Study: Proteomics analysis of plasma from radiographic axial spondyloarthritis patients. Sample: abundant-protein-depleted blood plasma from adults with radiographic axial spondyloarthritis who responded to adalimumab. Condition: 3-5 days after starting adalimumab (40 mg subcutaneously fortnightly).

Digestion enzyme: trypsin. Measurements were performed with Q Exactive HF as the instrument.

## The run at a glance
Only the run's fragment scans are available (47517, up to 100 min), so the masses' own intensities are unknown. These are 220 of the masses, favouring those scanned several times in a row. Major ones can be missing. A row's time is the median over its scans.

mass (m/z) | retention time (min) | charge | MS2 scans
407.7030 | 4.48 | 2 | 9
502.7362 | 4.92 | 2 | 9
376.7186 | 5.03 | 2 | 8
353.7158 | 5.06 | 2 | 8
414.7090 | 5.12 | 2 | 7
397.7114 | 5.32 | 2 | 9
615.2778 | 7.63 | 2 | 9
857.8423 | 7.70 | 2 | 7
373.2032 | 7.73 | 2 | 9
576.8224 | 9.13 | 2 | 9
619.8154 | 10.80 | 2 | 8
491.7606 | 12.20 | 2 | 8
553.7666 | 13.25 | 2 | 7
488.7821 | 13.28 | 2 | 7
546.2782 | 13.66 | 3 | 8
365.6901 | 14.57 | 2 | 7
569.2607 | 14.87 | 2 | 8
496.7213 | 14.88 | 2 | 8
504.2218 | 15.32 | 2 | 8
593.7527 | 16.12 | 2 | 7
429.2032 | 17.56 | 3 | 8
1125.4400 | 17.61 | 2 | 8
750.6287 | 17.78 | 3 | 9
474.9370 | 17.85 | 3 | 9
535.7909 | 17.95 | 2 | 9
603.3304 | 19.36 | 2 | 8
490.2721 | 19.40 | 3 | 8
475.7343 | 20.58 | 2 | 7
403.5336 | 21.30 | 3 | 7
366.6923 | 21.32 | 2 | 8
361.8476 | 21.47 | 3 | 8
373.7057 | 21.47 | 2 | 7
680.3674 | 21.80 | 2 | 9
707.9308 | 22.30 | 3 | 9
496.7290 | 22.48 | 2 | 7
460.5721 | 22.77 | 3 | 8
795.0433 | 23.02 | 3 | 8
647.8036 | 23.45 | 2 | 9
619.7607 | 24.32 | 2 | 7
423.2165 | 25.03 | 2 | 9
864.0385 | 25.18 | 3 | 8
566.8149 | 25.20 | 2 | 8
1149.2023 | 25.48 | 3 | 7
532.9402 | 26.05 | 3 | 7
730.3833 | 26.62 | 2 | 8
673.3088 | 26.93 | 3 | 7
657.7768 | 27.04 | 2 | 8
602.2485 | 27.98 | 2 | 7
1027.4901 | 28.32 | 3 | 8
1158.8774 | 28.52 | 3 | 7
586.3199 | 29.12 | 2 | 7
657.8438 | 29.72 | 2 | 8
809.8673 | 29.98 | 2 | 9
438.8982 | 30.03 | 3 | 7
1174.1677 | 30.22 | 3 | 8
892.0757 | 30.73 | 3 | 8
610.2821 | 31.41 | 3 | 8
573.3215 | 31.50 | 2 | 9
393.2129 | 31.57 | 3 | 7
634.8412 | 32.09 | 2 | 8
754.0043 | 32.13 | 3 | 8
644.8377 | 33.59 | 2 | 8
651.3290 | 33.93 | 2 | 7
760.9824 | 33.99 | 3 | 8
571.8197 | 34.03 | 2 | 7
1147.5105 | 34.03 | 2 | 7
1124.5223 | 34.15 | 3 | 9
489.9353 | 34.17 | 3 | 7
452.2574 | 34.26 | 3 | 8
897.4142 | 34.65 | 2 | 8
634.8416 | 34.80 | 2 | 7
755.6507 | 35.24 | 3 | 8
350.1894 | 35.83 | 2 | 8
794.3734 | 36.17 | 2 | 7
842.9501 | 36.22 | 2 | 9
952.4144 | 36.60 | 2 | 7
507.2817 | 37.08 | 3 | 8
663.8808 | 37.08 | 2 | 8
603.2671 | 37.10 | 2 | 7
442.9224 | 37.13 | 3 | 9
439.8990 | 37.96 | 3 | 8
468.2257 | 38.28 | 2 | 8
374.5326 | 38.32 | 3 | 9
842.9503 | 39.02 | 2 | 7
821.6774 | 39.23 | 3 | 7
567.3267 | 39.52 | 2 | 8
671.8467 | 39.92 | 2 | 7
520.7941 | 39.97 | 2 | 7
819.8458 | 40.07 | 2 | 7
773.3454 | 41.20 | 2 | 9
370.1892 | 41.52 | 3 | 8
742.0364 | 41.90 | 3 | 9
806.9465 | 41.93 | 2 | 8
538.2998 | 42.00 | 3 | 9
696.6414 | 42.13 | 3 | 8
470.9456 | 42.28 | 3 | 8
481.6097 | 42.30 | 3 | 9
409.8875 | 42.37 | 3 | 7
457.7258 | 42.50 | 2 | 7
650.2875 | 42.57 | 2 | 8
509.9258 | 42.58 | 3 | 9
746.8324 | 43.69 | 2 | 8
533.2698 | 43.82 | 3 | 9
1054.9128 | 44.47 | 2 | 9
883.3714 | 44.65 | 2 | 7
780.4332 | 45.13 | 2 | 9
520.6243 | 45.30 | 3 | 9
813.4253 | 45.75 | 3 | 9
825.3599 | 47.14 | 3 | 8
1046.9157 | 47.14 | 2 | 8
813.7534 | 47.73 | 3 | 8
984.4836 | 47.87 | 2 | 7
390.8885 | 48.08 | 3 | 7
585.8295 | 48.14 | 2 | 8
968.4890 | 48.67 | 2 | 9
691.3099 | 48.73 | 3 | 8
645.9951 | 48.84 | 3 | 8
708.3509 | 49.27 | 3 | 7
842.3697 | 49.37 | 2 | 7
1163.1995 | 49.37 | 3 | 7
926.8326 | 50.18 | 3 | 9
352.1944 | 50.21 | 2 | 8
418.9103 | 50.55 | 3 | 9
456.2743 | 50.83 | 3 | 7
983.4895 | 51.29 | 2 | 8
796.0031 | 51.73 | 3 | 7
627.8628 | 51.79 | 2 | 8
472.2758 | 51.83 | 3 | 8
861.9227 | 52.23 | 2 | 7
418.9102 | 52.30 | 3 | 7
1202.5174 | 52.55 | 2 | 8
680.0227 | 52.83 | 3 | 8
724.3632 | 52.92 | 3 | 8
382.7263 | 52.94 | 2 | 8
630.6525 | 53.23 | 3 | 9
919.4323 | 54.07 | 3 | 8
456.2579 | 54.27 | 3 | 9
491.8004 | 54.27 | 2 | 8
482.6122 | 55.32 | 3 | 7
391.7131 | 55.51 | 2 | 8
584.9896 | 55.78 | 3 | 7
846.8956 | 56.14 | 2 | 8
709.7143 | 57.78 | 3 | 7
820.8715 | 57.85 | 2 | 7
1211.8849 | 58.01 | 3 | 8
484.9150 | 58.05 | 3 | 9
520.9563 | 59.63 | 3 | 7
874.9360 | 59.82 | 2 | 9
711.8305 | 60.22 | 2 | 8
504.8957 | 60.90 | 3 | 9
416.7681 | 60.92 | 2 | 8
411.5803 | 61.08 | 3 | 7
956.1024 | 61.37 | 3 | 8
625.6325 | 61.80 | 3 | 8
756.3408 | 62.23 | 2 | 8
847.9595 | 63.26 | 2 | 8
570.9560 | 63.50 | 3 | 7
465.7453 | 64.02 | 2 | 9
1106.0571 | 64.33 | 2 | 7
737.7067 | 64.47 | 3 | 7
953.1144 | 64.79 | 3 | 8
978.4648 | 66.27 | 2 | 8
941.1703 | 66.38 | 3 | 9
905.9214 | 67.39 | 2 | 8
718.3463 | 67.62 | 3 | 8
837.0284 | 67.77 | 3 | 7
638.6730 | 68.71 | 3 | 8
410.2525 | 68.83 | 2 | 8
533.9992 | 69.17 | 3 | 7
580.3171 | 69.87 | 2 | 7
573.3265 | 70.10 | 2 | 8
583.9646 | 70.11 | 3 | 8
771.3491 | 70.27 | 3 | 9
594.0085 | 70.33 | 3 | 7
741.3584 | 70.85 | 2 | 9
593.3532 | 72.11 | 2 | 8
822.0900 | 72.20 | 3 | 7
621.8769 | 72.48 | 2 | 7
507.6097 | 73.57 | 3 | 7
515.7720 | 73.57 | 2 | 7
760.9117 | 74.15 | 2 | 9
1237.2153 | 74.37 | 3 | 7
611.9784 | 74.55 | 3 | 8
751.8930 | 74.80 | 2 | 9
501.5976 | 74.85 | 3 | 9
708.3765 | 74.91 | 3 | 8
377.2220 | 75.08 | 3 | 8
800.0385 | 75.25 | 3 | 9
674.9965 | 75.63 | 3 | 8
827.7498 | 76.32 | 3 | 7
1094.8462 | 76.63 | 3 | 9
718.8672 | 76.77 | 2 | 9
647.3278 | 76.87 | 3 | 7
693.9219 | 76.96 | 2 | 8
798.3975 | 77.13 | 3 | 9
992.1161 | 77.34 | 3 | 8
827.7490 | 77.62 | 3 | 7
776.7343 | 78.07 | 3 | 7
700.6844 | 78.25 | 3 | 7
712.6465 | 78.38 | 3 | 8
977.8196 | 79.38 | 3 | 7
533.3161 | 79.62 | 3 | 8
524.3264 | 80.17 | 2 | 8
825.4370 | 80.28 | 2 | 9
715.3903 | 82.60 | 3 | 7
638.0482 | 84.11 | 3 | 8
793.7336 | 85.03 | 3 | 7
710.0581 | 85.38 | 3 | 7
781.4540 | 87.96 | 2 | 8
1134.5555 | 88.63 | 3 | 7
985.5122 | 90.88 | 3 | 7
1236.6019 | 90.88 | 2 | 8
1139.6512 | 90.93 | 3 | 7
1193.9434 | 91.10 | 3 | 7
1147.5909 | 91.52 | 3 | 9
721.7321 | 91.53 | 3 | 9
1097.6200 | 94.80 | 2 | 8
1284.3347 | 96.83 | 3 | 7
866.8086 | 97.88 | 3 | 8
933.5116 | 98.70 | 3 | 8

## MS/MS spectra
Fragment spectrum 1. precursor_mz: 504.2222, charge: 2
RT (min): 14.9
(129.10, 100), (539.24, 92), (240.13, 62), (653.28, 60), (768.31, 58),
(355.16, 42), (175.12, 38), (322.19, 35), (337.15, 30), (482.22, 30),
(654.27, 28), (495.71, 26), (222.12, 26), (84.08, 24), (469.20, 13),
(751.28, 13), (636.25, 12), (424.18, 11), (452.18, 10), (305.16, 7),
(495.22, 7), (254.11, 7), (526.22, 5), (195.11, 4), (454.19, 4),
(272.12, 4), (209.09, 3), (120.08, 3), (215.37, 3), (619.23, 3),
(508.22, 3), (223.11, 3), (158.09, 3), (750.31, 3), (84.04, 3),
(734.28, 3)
Interpreted peaks:
  175.12 y1
  322.19 y2
  482.22 y3
  539.24 y4
  653.28 y5
  768.31 y6
  240.13 b2
  355.16 b3
  469.20 b4
  526.22 b5
  158.09 y1-NH3
  305.16 y2-NH3
  636.25 y5-NH3
  751.28 y6-NH3
  222.12 b2-H2O
  223.11 b2-NH3
  337.15 b3-H2O
  452.18 b4-NH3
  508.22 b5-H2O
  84.04 a1
  495.22 precursor-H2O 2+
  495.71 precursor-NH3 2+
  84.08 Imm-K-NH3
  120.08 Imm-F
Proposed peptide: (-17.03)-QKDNGC(+57.02)FR - near certain, 99%

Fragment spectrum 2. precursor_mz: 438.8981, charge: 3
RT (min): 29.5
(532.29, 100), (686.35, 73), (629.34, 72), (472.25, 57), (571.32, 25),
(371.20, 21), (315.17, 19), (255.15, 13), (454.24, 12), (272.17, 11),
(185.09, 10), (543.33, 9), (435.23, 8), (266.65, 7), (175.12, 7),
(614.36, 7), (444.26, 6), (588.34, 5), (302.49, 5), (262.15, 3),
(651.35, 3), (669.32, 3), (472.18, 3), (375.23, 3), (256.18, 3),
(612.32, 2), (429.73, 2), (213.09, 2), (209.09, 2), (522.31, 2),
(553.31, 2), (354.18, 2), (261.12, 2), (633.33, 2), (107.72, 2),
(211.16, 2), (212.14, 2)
Interpreted peaks:
  175.12 y1
  272.17 y2
  435.23 y3
  532.29 y4
  266.65 y4 2+
  629.34 y5
  315.17 y5 2+
  256.18 b2
  371.20 b3
  472.25 b4
  571.32 b5
  686.35 b6
  255.15 y2-NH3
  612.32 y5-NH3
  354.18 b3-NH3
  454.24 b4-H2O
  553.31 b5-H2O
  669.32 b6-NH3
  444.26 a4
  543.33 a5
  185.09 int. DP-CO
  213.09 int. DP
  261.12 int. PY
Proposed peptide: RVDTVDPPYPR - near certain, 99%

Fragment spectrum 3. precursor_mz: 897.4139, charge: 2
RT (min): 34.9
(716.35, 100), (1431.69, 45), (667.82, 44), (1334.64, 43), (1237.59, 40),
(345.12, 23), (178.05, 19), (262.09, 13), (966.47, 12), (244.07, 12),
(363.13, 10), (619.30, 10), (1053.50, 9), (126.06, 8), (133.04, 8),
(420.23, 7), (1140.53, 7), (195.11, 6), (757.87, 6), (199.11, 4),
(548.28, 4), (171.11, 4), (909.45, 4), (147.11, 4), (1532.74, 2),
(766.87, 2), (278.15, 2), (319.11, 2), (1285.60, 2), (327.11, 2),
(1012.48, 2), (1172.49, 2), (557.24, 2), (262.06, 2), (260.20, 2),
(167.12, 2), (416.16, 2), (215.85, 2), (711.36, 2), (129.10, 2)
Interpreted peaks:
  147.11 y1
  260.20 y2
  420.23 y3
  548.28 y4
  711.36 y5
  909.45 y7
  966.47 y8
  1053.50 y9
  1140.53 y10
  1237.59 y11
  619.30 y11 2+
  1334.64 y12
  667.82 y12 2+
  1431.69 y13
  716.35 y13 2+
  1532.74 y14
  766.87 y14 2+
  262.09 b2
  363.13 b3
  557.24 b5
  129.10 y1-H2O
  757.87 y14-H2O 2+
  244.07 b2-H2O
  345.12 b3-H2O
  133.04 a1
  167.12 int. PP-CO
  171.11 int. TP-CO
  195.11 int. PP
  199.11 int. TP
Proposed peptide: C(+57.02)TTPPPSSGPTYQC(+57.02)LK - near certain, 99%

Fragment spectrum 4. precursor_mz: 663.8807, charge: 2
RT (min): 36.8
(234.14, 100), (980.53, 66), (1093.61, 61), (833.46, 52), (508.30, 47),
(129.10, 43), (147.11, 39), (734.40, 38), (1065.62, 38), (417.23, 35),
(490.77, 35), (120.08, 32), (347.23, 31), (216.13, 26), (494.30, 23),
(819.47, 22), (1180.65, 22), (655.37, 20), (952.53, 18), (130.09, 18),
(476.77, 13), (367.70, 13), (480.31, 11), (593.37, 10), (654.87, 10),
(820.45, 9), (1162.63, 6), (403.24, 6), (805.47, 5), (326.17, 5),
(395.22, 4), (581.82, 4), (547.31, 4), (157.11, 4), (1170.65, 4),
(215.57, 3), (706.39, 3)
Interpreted peaks:
  147.11 y1
  234.14 y2
  347.23 y3
  494.30 y4
  593.37 y5
  819.47 y7
  1170.65 y10
  395.22 b3
  508.30 b4
  734.40 b6
  367.70 b6 2+
  833.46 b7
  417.23 b7 2+
  980.53 b8
  490.77 b8 2+
  1093.61 b9
  547.31 b9 2+
  1180.65 b10
  129.10 y1-H2O
  130.09 y1-NH3
  216.13 y2-H2O
  1162.63 b10-H2O
  581.82 b10-H2O 2+
  480.31 a4
  805.47 a7
  1065.62 a9
  654.87 precursor-H2O 2+
  655.37 precursor-NH3 2+
  326.17 int. PEV
  120.08 Imm-F
Proposed peptide: RTHLPEVFLSK - near certain, 99%

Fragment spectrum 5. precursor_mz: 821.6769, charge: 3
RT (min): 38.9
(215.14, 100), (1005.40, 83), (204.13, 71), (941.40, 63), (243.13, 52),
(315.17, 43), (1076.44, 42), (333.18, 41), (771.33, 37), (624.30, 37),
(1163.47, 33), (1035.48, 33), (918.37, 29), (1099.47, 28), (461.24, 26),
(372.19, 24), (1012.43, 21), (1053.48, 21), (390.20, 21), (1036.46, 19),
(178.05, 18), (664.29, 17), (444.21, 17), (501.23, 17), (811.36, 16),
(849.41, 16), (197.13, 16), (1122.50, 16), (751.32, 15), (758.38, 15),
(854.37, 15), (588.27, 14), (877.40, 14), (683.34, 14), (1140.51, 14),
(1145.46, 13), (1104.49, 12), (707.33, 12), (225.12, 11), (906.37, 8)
Interpreted peaks:
  204.13 y2
  333.18 y3
  461.24 y4
  624.30 y5
  771.33 y6
  918.37 y7
  1005.40 y8
  1076.44 y9
  1163.47 y10
  243.13 b2
  390.20 b3
  1053.48 b9
  315.17 y3-H2O
  444.21 y4-NH3
  707.33 y6-CH4SO
  854.37 y7-CH4SO
  941.40 y8-CH4SO
  1012.43 y9-CH4SO
  1099.47 y10-CH4SO
  1145.46 y10-H2O
  225.12 b2-H2O
  372.19 b3-H2O
  849.41 b7-H2O
  1035.48 b9-H2O
  1036.46 b9-NH3
  1122.50 b10-H2O
  215.14 a2
Proposed peptide: ELFYKADGESC(+57.02)SASM(+15.99)M(+15.99)YQEGK - near certain, 99%

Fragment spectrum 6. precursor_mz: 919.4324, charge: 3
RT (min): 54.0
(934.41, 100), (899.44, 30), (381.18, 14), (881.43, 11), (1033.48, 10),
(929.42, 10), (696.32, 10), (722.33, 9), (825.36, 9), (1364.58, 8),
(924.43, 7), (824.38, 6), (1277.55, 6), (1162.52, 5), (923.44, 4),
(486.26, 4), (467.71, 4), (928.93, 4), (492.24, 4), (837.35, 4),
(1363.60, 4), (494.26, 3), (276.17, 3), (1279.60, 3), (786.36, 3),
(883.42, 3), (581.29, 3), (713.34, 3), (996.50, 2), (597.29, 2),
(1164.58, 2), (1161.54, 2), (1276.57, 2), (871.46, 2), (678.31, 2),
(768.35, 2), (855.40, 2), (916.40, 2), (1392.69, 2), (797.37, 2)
Interpreted peaks:
  276.17 y2
  492.24 y4
  722.33 y6
  837.35 y7
  934.41 y8
  467.71 y8 2+
  1033.48 y9
  1162.52 y10
  1277.55 y11
  1364.58 y12
  929.42 y17 2+
  824.38 y22 3+
  786.36 b7
  899.44 b8
  996.50 b9
  1164.58 b11
  1392.69 b13
  916.40 y8-H2O
  768.35 b7-H2O
  881.43 b8-H2O
  381.18 int. PPAD
  486.26 int. KEDI
  494.26 int. PPADL
  581.29 int. PPADLS
Proposed peptide: EGVQKEDIPPADLSDQ(+0.98)VPDTESETR - toss-up, 55% / EGVQKEDIPPADLSDQVPDTESETR at M+1 - toss-up, 40%
Deamidation and a 13C precursor both add about 1 Da.

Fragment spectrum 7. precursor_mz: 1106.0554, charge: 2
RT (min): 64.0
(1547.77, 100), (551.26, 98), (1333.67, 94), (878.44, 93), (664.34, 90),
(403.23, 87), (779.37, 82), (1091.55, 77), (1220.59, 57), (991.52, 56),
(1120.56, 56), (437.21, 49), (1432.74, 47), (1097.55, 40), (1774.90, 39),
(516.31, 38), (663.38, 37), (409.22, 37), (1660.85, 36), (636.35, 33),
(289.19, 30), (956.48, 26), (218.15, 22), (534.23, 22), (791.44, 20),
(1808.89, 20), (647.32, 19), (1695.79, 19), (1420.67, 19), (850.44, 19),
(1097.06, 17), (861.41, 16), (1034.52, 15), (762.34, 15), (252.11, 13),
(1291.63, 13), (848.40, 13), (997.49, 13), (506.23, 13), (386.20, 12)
Interpreted peaks:
  218.15 y2
  289.19 y3
  403.23 y4
  516.31 y5
  663.38 y6
  791.44 y7
  1034.52 y9
  1091.55 y10
  1220.59 y11
  1333.67 y12
  1432.74 y13
  1547.77 y14
  1660.85 y15
  1774.90 y16
  956.48 y17 2+
  437.21 b4
  551.26 b5
  664.34 b6
  779.37 b7
  878.44 b8
  991.52 b9
  1120.56 b10
  1291.63 b12
  1420.67 b13
  1695.79 b15
  848.40 b15 2+
  1808.89 b16
  997.49 b18 2+
  386.20 y4-NH3
  534.23 b5-NH3
  647.32 b6-NH3
  762.34 b7-NH3
  861.41 b8-NH3
  409.22 a4
  636.35 a6
  850.44 a8
  1097.06 precursor-H2O 2+
  1097.55 precursor-NH3 2+
  252.11 int. HN
Proposed peptide: LGEHNIDVLEGNEQFINAAK - near certain, 99%

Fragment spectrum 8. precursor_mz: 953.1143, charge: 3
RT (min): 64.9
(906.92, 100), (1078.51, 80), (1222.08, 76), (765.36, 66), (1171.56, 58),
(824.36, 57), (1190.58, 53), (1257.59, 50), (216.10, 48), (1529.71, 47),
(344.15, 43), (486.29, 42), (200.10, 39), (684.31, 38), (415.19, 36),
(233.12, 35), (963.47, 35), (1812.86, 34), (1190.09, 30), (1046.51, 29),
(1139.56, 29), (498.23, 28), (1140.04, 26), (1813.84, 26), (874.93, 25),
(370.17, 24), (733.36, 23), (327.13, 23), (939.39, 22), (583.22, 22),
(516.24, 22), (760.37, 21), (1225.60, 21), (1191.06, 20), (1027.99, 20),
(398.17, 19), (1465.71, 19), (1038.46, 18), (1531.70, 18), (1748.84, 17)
Interpreted peaks:
  583.22 y4
  824.36 y7
  939.39 y8
  1038.46 y9
  1529.71 y13
  765.36 y13 2+
  1812.86 y15
  906.92 y15 2+
  963.47 y16 2+
  1027.99 y17 2+
  1078.51 y18 2+
  1171.56 y19 2+
  1222.08 y20 2+
  1257.59 y21 2+
  216.10 b3
  344.15 b4
  415.19 b5
  516.24 b6
  760.37 y7-CH4SO
  1465.71 y13-CH4SO
  733.36 y13-CH4SO 2+
  1748.84 y15-CH4SO
  874.93 y15-CH4SO 2+
  1046.51 y18-CH4SO 2+
  1225.60 y21-CH4SO 2+
  327.13 b4-NH3
  398.17 b5-NH3
  498.23 b6-H2O
  684.31 b7-H2O
  200.10 int. AQ
Proposed peptide: SGAQATWTELPWPHEKVDGALC(+57.02)M(+15.99)EK - near certain, 99%

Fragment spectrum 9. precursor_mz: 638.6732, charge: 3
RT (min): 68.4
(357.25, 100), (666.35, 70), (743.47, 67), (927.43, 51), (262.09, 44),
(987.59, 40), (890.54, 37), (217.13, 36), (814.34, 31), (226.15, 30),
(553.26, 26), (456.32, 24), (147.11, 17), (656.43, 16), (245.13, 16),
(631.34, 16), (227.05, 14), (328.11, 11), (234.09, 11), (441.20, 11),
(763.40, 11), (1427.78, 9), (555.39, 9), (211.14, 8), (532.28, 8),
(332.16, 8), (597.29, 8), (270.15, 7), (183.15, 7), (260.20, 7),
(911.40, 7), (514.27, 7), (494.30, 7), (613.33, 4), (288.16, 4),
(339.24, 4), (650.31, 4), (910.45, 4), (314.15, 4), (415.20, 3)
Interpreted peaks:
  147.11 y1
  260.20 y2
  357.25 y3
  456.32 y4
  555.39 y5
  656.43 y6
  743.47 y7
  890.54 y8
  987.59 y9
  494.30 y9 2+
  1427.78 y13
  262.09 b2
  814.34 b7
  927.43 b8
  339.24 y3-H2O
  234.09 a2
  183.15 int. LP-CO
  211.14 int. LP
  217.13 int. PF-CO
  226.15 int. PK
  245.13 int. PF
  270.15 int. STV-H2O
  288.16 int. STV
  314.15 int. PFS-H2O
  328.11 int. PDD
  332.16 int. PFS
  441.20 int. PDDL
  532.28 int. PFSTV
  553.26 int. PKPDD
  631.34 int. PFSTVV
  666.35 int. PKPDDL
Proposed peptide: TC(+57.02)PKPDDLPFSTVVPLK - near certain, 99%

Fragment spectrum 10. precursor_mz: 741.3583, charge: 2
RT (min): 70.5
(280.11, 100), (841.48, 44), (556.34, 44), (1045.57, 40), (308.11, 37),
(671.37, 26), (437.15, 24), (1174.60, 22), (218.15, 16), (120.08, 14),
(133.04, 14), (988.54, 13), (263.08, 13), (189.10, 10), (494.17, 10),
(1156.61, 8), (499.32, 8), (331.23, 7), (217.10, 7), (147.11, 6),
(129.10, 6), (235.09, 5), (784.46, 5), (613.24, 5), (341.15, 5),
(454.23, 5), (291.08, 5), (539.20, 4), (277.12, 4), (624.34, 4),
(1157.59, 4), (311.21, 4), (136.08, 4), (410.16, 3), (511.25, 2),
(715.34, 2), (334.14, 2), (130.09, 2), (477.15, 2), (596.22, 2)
Interpreted peaks:
  147.11 y1
  218.15 y2
  331.23 y3
  499.32 y5
  556.34 y6
  671.37 y7
  784.46 y8
  841.48 y9
  988.54 y10
  1045.57 y11
  1174.60 y12
  308.11 b2
  437.15 b3
  494.17 b4
  129.10 y1-H2O
  130.09 y1-NH3
  1157.59 y12-NH3
  133.04 a1
  280.11 a2
  277.12 int. FE
  334.14 int. FEG
  341.15 int. DGPA
  120.08 Imm-F
Proposed peptide: C(+57.02)FEGFGIDGPAIAK - near certain, 99%

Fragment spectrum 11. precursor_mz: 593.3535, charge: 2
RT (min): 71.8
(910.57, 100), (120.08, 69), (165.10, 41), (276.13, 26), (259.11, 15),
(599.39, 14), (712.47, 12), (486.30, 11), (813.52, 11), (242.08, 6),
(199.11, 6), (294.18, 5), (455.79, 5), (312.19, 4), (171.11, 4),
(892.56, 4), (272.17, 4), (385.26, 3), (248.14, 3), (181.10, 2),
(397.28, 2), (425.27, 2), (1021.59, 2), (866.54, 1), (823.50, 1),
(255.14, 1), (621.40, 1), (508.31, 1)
Interpreted peaks:
  272.17 y2
  385.26 y3
  486.30 y4
  599.39 y5
  712.47 y6
  813.52 y7
  910.57 y8
  455.79 y8 2+
  276.13 b2
  255.14 y2-NH3
  892.56 y8-H2O
  1021.59 y9-NH3
  259.11 b2-NH3
  248.14 a2
  171.11 int. PT-CO
  181.10 int. PT-H2O
  199.11 int. PT
  294.18 int. PTL-H2O
  312.19 int. PTL
  425.27 int. PTLL
  120.08 Imm-F
Proposed peptide: FQPTLLTLPR - near certain, 99%

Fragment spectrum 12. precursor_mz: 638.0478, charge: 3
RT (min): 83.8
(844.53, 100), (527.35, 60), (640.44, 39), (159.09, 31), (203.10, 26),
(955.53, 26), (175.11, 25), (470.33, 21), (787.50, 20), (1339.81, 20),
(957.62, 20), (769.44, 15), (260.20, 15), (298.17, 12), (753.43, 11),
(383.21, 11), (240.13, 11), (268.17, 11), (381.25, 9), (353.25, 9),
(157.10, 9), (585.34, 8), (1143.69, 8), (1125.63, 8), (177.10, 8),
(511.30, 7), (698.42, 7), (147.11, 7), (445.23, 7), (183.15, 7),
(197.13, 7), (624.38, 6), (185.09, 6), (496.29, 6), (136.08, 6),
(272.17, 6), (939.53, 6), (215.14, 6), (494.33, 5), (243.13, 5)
Interpreted peaks:
  147.11 y1
  260.20 y2
  470.33 y4
  527.35 y5
  640.44 y6
  787.50 y7
  844.53 y8
  957.62 y9
  1143.69 y10
  1339.81 y12
  203.10 b2
  445.23 b4
  769.44 b7
  955.53 b8
  1125.63 b10
  185.09 b2-H2O
  298.17 b3-H2O
  175.11 a2
  197.13 int. PV
  215.14 int. TI
  243.13 int. IE
  268.17 int. LGP
  381.25 int. LGPI
  383.21 int. PVW
  511.30 int. KPVW
  159.09 Imm-W
Proposed peptide: TTIEKPVWLGFLGPIIK - near certain, 99%

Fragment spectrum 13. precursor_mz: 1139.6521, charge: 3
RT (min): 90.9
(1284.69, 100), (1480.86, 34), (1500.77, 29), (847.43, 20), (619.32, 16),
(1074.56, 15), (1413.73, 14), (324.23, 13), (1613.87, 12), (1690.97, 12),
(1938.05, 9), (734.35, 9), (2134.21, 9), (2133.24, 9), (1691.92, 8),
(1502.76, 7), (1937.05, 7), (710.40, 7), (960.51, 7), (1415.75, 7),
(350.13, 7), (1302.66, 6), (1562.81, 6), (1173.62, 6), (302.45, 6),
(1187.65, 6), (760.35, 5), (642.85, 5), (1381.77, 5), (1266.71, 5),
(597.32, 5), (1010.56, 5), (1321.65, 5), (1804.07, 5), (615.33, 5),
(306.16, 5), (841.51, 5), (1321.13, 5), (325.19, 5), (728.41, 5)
Interpreted peaks:
  306.16 y2
  619.32 y5
  734.35 y6
  847.43 y7
  960.51 y8
  1074.56 y9
  1187.65 y10
  1284.69 y11
  642.85 y11 2+
  1413.73 y12
  1500.77 y13
  1613.87 y14
  1937.05 y17
  615.33 b6
  728.41 b7
  841.51 b8
  1381.77 b13
  1480.86 b14
  1690.97 b16
  1804.07 b17
  2133.24 b20
  597.32 b6-H2O
  710.40 b7-H2O
  324.23 int. PLL
  325.19 int. PIN
  1938.05 y17 M+1
Proposed peptide: TLADLTLLDSPIKVPLLLSEPINIIDALEMR - near certain, 99%

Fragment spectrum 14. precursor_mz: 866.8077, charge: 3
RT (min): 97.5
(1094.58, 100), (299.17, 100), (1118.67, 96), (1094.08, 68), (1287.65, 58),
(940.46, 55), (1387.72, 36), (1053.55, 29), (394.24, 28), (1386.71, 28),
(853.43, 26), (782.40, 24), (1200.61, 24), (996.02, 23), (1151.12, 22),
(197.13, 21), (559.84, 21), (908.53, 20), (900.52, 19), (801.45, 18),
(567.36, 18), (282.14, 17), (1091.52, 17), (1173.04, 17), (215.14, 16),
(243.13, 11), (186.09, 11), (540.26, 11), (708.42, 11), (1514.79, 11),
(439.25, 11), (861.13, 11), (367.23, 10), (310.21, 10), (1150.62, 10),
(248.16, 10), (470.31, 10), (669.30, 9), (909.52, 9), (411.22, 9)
Interpreted peaks:
  248.16 y2
  411.22 y3
  540.26 y4
  669.30 y5
  782.40 y6
  853.43 y7
  940.46 y8
  1053.55 y9
  1200.61 y10
  1287.65 y11
  1386.71 y12
  1514.79 y13
  996.02 y17 2+
  1094.08 y19 2+
  1150.62 y20 2+
  186.09 b2
  299.17 b3
  1094.58 b20 2+
  282.14 b3-NH3
  394.24 b4-H2O
  861.13 precursor-NH3 3+
  197.13 int. PV
  215.14 int. LE-CO
  243.13 int. LE
  310.21 int. LPV
  439.25 int. PVLE
  1151.12 y20 2+ M+1
  1387.72 y12 M+1
Proposed peptide: QGLLPVLESFKVSFLSALEEYTK - near certain, 99%

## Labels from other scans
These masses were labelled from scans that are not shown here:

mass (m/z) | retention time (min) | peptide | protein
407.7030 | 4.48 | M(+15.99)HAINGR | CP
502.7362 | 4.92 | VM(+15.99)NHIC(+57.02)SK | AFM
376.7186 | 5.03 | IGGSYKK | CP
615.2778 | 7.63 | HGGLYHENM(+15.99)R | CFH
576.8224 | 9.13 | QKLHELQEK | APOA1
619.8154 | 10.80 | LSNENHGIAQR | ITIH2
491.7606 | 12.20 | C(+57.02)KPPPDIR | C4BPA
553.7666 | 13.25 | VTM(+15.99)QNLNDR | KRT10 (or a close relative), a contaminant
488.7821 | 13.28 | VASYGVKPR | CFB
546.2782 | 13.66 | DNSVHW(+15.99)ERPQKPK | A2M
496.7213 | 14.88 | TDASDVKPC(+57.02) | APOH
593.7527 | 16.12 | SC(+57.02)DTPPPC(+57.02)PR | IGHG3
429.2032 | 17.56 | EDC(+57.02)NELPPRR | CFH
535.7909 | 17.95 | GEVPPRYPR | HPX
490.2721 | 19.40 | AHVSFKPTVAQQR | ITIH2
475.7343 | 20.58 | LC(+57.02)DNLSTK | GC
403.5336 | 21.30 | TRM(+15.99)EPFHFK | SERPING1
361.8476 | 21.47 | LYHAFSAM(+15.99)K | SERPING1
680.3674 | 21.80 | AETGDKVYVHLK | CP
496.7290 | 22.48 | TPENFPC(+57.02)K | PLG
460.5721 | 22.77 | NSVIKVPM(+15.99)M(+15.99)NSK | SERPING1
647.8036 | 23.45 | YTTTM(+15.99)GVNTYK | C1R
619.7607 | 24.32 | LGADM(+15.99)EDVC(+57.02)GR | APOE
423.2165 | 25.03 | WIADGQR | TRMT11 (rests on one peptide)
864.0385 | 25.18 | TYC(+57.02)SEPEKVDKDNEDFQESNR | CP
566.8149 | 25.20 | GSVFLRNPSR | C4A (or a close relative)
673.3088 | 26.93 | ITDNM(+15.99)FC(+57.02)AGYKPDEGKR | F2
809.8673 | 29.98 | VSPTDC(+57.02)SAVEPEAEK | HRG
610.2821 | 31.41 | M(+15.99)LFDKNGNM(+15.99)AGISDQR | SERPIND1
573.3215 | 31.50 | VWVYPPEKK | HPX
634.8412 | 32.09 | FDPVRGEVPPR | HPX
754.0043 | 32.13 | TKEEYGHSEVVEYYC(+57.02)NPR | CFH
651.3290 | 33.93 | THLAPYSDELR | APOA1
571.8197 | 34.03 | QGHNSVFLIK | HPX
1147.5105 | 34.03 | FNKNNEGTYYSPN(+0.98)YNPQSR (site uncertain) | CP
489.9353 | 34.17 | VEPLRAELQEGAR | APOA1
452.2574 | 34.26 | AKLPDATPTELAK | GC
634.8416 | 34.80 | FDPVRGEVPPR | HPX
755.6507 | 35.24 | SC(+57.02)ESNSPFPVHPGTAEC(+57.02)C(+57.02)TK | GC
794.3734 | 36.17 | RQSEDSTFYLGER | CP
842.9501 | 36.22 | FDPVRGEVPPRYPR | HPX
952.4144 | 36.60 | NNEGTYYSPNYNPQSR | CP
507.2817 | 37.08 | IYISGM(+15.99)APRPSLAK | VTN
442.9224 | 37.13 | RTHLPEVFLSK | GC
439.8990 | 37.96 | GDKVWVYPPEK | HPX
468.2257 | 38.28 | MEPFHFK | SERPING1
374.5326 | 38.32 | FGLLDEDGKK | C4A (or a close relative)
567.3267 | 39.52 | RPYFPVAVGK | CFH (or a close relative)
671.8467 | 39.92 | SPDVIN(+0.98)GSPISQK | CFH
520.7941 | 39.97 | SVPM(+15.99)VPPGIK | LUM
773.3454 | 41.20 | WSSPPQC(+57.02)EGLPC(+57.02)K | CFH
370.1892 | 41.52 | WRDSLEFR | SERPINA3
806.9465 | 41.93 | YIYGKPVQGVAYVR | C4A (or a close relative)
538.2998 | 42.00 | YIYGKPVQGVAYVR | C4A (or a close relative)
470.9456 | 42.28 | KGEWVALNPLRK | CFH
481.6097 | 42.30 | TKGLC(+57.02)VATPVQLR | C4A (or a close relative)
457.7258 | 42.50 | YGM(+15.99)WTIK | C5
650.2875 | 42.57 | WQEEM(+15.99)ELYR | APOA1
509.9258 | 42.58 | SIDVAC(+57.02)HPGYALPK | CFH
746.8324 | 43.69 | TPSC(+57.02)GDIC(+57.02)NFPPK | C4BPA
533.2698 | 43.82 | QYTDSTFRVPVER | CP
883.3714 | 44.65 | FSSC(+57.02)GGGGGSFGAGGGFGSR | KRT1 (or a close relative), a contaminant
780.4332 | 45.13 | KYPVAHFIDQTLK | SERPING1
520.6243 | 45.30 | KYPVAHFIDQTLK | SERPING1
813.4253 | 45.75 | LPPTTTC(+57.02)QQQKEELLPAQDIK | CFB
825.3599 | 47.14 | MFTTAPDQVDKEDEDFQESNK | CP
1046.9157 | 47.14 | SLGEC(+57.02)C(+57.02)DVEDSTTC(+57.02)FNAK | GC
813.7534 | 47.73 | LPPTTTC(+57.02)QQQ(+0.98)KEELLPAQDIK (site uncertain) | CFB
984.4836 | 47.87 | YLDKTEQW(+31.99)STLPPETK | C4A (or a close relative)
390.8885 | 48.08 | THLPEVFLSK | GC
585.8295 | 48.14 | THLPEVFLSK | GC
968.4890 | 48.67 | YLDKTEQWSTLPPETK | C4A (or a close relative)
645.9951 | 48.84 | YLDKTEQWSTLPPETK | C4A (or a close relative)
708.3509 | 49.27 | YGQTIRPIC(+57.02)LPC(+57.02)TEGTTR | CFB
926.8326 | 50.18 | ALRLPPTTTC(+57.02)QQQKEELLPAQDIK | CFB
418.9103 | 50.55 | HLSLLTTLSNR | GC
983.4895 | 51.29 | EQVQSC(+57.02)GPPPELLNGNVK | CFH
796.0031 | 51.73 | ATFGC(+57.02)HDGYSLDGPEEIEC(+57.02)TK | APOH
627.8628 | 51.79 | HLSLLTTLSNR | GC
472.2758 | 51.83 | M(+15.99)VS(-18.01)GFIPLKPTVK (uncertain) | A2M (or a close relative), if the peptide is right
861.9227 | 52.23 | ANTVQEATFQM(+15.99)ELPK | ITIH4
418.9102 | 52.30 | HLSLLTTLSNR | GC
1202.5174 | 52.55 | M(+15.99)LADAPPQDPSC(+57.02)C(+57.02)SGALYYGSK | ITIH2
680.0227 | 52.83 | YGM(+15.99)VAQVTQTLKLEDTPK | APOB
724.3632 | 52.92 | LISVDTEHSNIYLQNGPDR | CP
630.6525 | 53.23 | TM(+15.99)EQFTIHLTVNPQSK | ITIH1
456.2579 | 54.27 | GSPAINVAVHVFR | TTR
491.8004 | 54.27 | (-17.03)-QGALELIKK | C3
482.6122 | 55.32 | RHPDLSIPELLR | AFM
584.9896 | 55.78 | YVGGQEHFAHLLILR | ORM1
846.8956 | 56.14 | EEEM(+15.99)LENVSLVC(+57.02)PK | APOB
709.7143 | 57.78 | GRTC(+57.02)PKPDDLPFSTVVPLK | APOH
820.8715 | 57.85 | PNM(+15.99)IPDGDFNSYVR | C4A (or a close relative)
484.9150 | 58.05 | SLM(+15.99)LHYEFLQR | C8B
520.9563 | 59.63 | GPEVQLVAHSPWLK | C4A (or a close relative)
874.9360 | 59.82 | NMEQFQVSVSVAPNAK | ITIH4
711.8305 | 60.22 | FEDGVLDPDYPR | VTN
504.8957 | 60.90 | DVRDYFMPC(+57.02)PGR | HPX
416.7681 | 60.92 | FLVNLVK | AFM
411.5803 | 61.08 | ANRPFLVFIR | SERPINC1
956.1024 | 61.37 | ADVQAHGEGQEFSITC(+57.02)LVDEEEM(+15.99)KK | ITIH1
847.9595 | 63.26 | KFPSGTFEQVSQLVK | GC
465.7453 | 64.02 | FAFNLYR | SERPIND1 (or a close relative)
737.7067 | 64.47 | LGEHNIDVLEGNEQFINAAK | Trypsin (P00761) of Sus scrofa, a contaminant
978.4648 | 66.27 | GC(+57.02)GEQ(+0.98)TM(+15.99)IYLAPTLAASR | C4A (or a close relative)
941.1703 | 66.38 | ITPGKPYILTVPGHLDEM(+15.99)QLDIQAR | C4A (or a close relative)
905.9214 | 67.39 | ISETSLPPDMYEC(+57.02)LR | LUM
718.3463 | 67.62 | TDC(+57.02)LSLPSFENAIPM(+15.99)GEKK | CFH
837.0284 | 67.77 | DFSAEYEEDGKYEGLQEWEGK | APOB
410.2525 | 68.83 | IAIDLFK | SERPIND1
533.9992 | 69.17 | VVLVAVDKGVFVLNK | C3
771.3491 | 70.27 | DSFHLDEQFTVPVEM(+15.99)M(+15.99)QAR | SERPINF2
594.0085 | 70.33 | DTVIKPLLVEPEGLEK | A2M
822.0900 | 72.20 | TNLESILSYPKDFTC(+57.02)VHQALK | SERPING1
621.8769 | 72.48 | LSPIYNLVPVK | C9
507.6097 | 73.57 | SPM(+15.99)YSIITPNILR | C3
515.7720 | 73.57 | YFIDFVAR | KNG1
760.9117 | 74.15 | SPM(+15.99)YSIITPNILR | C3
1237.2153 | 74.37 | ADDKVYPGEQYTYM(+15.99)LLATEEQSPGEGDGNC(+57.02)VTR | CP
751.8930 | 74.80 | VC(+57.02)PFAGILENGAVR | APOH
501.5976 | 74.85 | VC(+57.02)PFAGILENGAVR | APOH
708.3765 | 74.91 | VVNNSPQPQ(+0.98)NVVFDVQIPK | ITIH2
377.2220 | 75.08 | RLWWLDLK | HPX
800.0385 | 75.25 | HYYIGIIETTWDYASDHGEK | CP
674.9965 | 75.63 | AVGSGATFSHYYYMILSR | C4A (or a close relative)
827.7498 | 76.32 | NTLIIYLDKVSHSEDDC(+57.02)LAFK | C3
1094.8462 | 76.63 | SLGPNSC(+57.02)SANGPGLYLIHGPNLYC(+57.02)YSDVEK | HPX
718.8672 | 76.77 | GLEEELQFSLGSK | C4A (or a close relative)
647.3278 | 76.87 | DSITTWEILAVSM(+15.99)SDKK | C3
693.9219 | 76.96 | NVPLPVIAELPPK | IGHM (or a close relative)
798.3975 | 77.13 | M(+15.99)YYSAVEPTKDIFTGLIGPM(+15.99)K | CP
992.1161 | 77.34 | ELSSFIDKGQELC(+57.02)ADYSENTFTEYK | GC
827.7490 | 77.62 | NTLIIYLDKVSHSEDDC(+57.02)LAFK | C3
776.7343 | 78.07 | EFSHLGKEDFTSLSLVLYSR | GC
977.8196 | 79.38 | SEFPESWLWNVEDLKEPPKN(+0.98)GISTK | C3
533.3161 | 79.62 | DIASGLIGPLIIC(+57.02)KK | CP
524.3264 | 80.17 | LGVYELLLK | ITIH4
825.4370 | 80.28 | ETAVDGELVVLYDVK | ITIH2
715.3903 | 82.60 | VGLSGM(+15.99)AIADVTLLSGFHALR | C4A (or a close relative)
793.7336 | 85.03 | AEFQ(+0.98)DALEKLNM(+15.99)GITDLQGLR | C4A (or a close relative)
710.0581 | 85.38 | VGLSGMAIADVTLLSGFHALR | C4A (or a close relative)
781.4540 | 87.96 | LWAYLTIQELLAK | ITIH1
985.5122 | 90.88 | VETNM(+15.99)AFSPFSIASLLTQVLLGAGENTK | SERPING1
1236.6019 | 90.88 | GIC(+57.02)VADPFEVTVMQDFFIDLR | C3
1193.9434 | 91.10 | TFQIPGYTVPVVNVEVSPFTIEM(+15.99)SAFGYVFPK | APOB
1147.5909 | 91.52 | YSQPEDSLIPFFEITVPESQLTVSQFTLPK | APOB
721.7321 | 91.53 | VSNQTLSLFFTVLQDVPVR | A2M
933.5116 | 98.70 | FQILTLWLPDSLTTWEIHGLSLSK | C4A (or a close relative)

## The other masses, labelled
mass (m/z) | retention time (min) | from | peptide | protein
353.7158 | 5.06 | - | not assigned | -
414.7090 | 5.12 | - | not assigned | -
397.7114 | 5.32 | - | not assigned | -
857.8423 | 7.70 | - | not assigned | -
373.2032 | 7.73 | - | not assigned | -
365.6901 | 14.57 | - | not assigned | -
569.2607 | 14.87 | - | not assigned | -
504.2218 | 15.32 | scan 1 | (-17.03)-QKDNGC(+57.02)FR | A2M (or a close relative)
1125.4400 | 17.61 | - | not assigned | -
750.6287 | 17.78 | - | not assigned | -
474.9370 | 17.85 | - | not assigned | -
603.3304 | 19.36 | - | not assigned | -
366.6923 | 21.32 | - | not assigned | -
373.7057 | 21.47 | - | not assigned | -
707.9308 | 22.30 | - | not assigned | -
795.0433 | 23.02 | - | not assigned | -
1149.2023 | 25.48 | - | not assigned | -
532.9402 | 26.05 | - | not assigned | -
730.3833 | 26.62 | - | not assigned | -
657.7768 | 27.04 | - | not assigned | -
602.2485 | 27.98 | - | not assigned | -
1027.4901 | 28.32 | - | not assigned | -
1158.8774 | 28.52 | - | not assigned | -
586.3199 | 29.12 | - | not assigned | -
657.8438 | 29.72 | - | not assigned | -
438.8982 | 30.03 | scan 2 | RVDTVDPPYPR | VTN
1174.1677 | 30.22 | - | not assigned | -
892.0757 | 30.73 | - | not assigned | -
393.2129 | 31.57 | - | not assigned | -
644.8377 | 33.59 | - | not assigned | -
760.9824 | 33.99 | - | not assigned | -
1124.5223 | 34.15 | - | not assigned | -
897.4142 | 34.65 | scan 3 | C(+57.02)TTPPPSSGPTYQC(+57.02)LK | PLG
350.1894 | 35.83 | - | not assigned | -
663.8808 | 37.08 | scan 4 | RTHLPEVFLSK | GC
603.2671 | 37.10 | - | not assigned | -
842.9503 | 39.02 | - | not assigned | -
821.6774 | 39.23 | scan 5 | ELFYKADGESC(+57.02)SASM(+15.99)M(+15.99)YQEGK | SERPINC1
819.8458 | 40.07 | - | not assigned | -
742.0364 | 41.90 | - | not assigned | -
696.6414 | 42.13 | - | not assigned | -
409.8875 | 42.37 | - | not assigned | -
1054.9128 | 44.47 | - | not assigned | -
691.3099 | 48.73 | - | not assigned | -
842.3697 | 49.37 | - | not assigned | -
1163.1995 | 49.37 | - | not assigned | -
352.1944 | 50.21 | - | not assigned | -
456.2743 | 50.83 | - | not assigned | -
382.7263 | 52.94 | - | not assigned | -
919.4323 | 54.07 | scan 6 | EGVQKEDIPPADLSDQ(+0.98)VPDTESETR (uncertain) | C3
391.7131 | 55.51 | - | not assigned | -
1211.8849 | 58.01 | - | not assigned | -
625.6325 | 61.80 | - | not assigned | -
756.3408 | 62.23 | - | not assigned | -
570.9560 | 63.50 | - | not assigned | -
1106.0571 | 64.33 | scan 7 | LGEHNIDVLEGNEQFINAAK | Trypsin (P00761) of Sus scrofa, a contaminant
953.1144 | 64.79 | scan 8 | SGAQATWTELPWPHEKVDGALC(+57.02)M(+15.99)EK | HPX
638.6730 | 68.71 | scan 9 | TC(+57.02)PKPDDLPFSTVVPLK | APOH
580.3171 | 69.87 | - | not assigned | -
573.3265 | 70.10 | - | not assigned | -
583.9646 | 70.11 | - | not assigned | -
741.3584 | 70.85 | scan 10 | C(+57.02)FEGFGIDGPAIAK | CFH
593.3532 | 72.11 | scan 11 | FQPTLLTLPR | SERPING1
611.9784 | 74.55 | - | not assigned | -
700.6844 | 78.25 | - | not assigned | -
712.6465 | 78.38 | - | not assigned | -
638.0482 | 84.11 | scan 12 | TTIEKPVWLGFLGPIIK | CP
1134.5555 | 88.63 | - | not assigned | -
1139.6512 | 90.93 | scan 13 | TLADLTLLDSPIKVPLLLSEPINIIDALEMR | APOB
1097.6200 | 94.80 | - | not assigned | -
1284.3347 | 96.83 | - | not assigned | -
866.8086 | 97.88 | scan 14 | QGLLPVLESFKVSFLSALEEYTK | APOA1

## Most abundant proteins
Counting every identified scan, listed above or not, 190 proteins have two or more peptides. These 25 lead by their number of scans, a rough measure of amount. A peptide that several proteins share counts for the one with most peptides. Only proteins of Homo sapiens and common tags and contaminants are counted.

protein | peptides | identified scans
Complement C3 (C3, P01024) | 220 | 1187
Alpha-2-macroglobulin (A2M, P01023) | 194 | 1138
Complement factor H (CFH, P08603) | 110 | 1040
Complement C4-A (C4A, P0C0L4) | 131 | 990
Apolipoprotein B-100 (APOB, P04114) | 288 | 951
Hemopexin (HPX, P02790) | 56 | 846
Ceruloplasmin (CP, P00450) | 102 | 681
Vitamin D-binding protein (GC, P02774) | 61 | 494
Inter-alpha-trypsin inhibitor heavy chain H2 (ITIH2, P19823) | 55 | 466
Plasminogen (PLG, P00747) | 74 | 417
Inter-alpha-trypsin inhibitor heavy chain H1 (ITIH1, P19827) | 47 | 348
Inter-alpha-trypsin inhibitor heavy chain H4 (ITIH4, Q14624) | 55 | 338
Plasma protease C1 inhibitor (SERPING1, P05155) | 33 | 313
Apolipoprotein A-I (APOA1, P02647) | 46 | 297
Complement factor B (CFB, P00751) | 59 | 295
Complement C5 (C5, P01031) | 82 | 270
Alpha-1-antichymotrypsin (SERPINA3, P01011) | 31 | 211
Beta-2-glycoprotein 1 (APOH, P02749) | 29 | 197
Antithrombin-III (SERPINC1, P01008) | 34 | 186
Fibronectin (FN1, P02751) | 78 | 177
Vitronectin (VTN, P04004) | 22 | 166
Gelsolin (GSN, P06396) | 41 | 161
Afamin (AFM, P43652) | 46 | 154
Kininogen-1 (KNG1, P01042) | 35 | 144
Complement component C7 (C7, P10643) | 47 | 142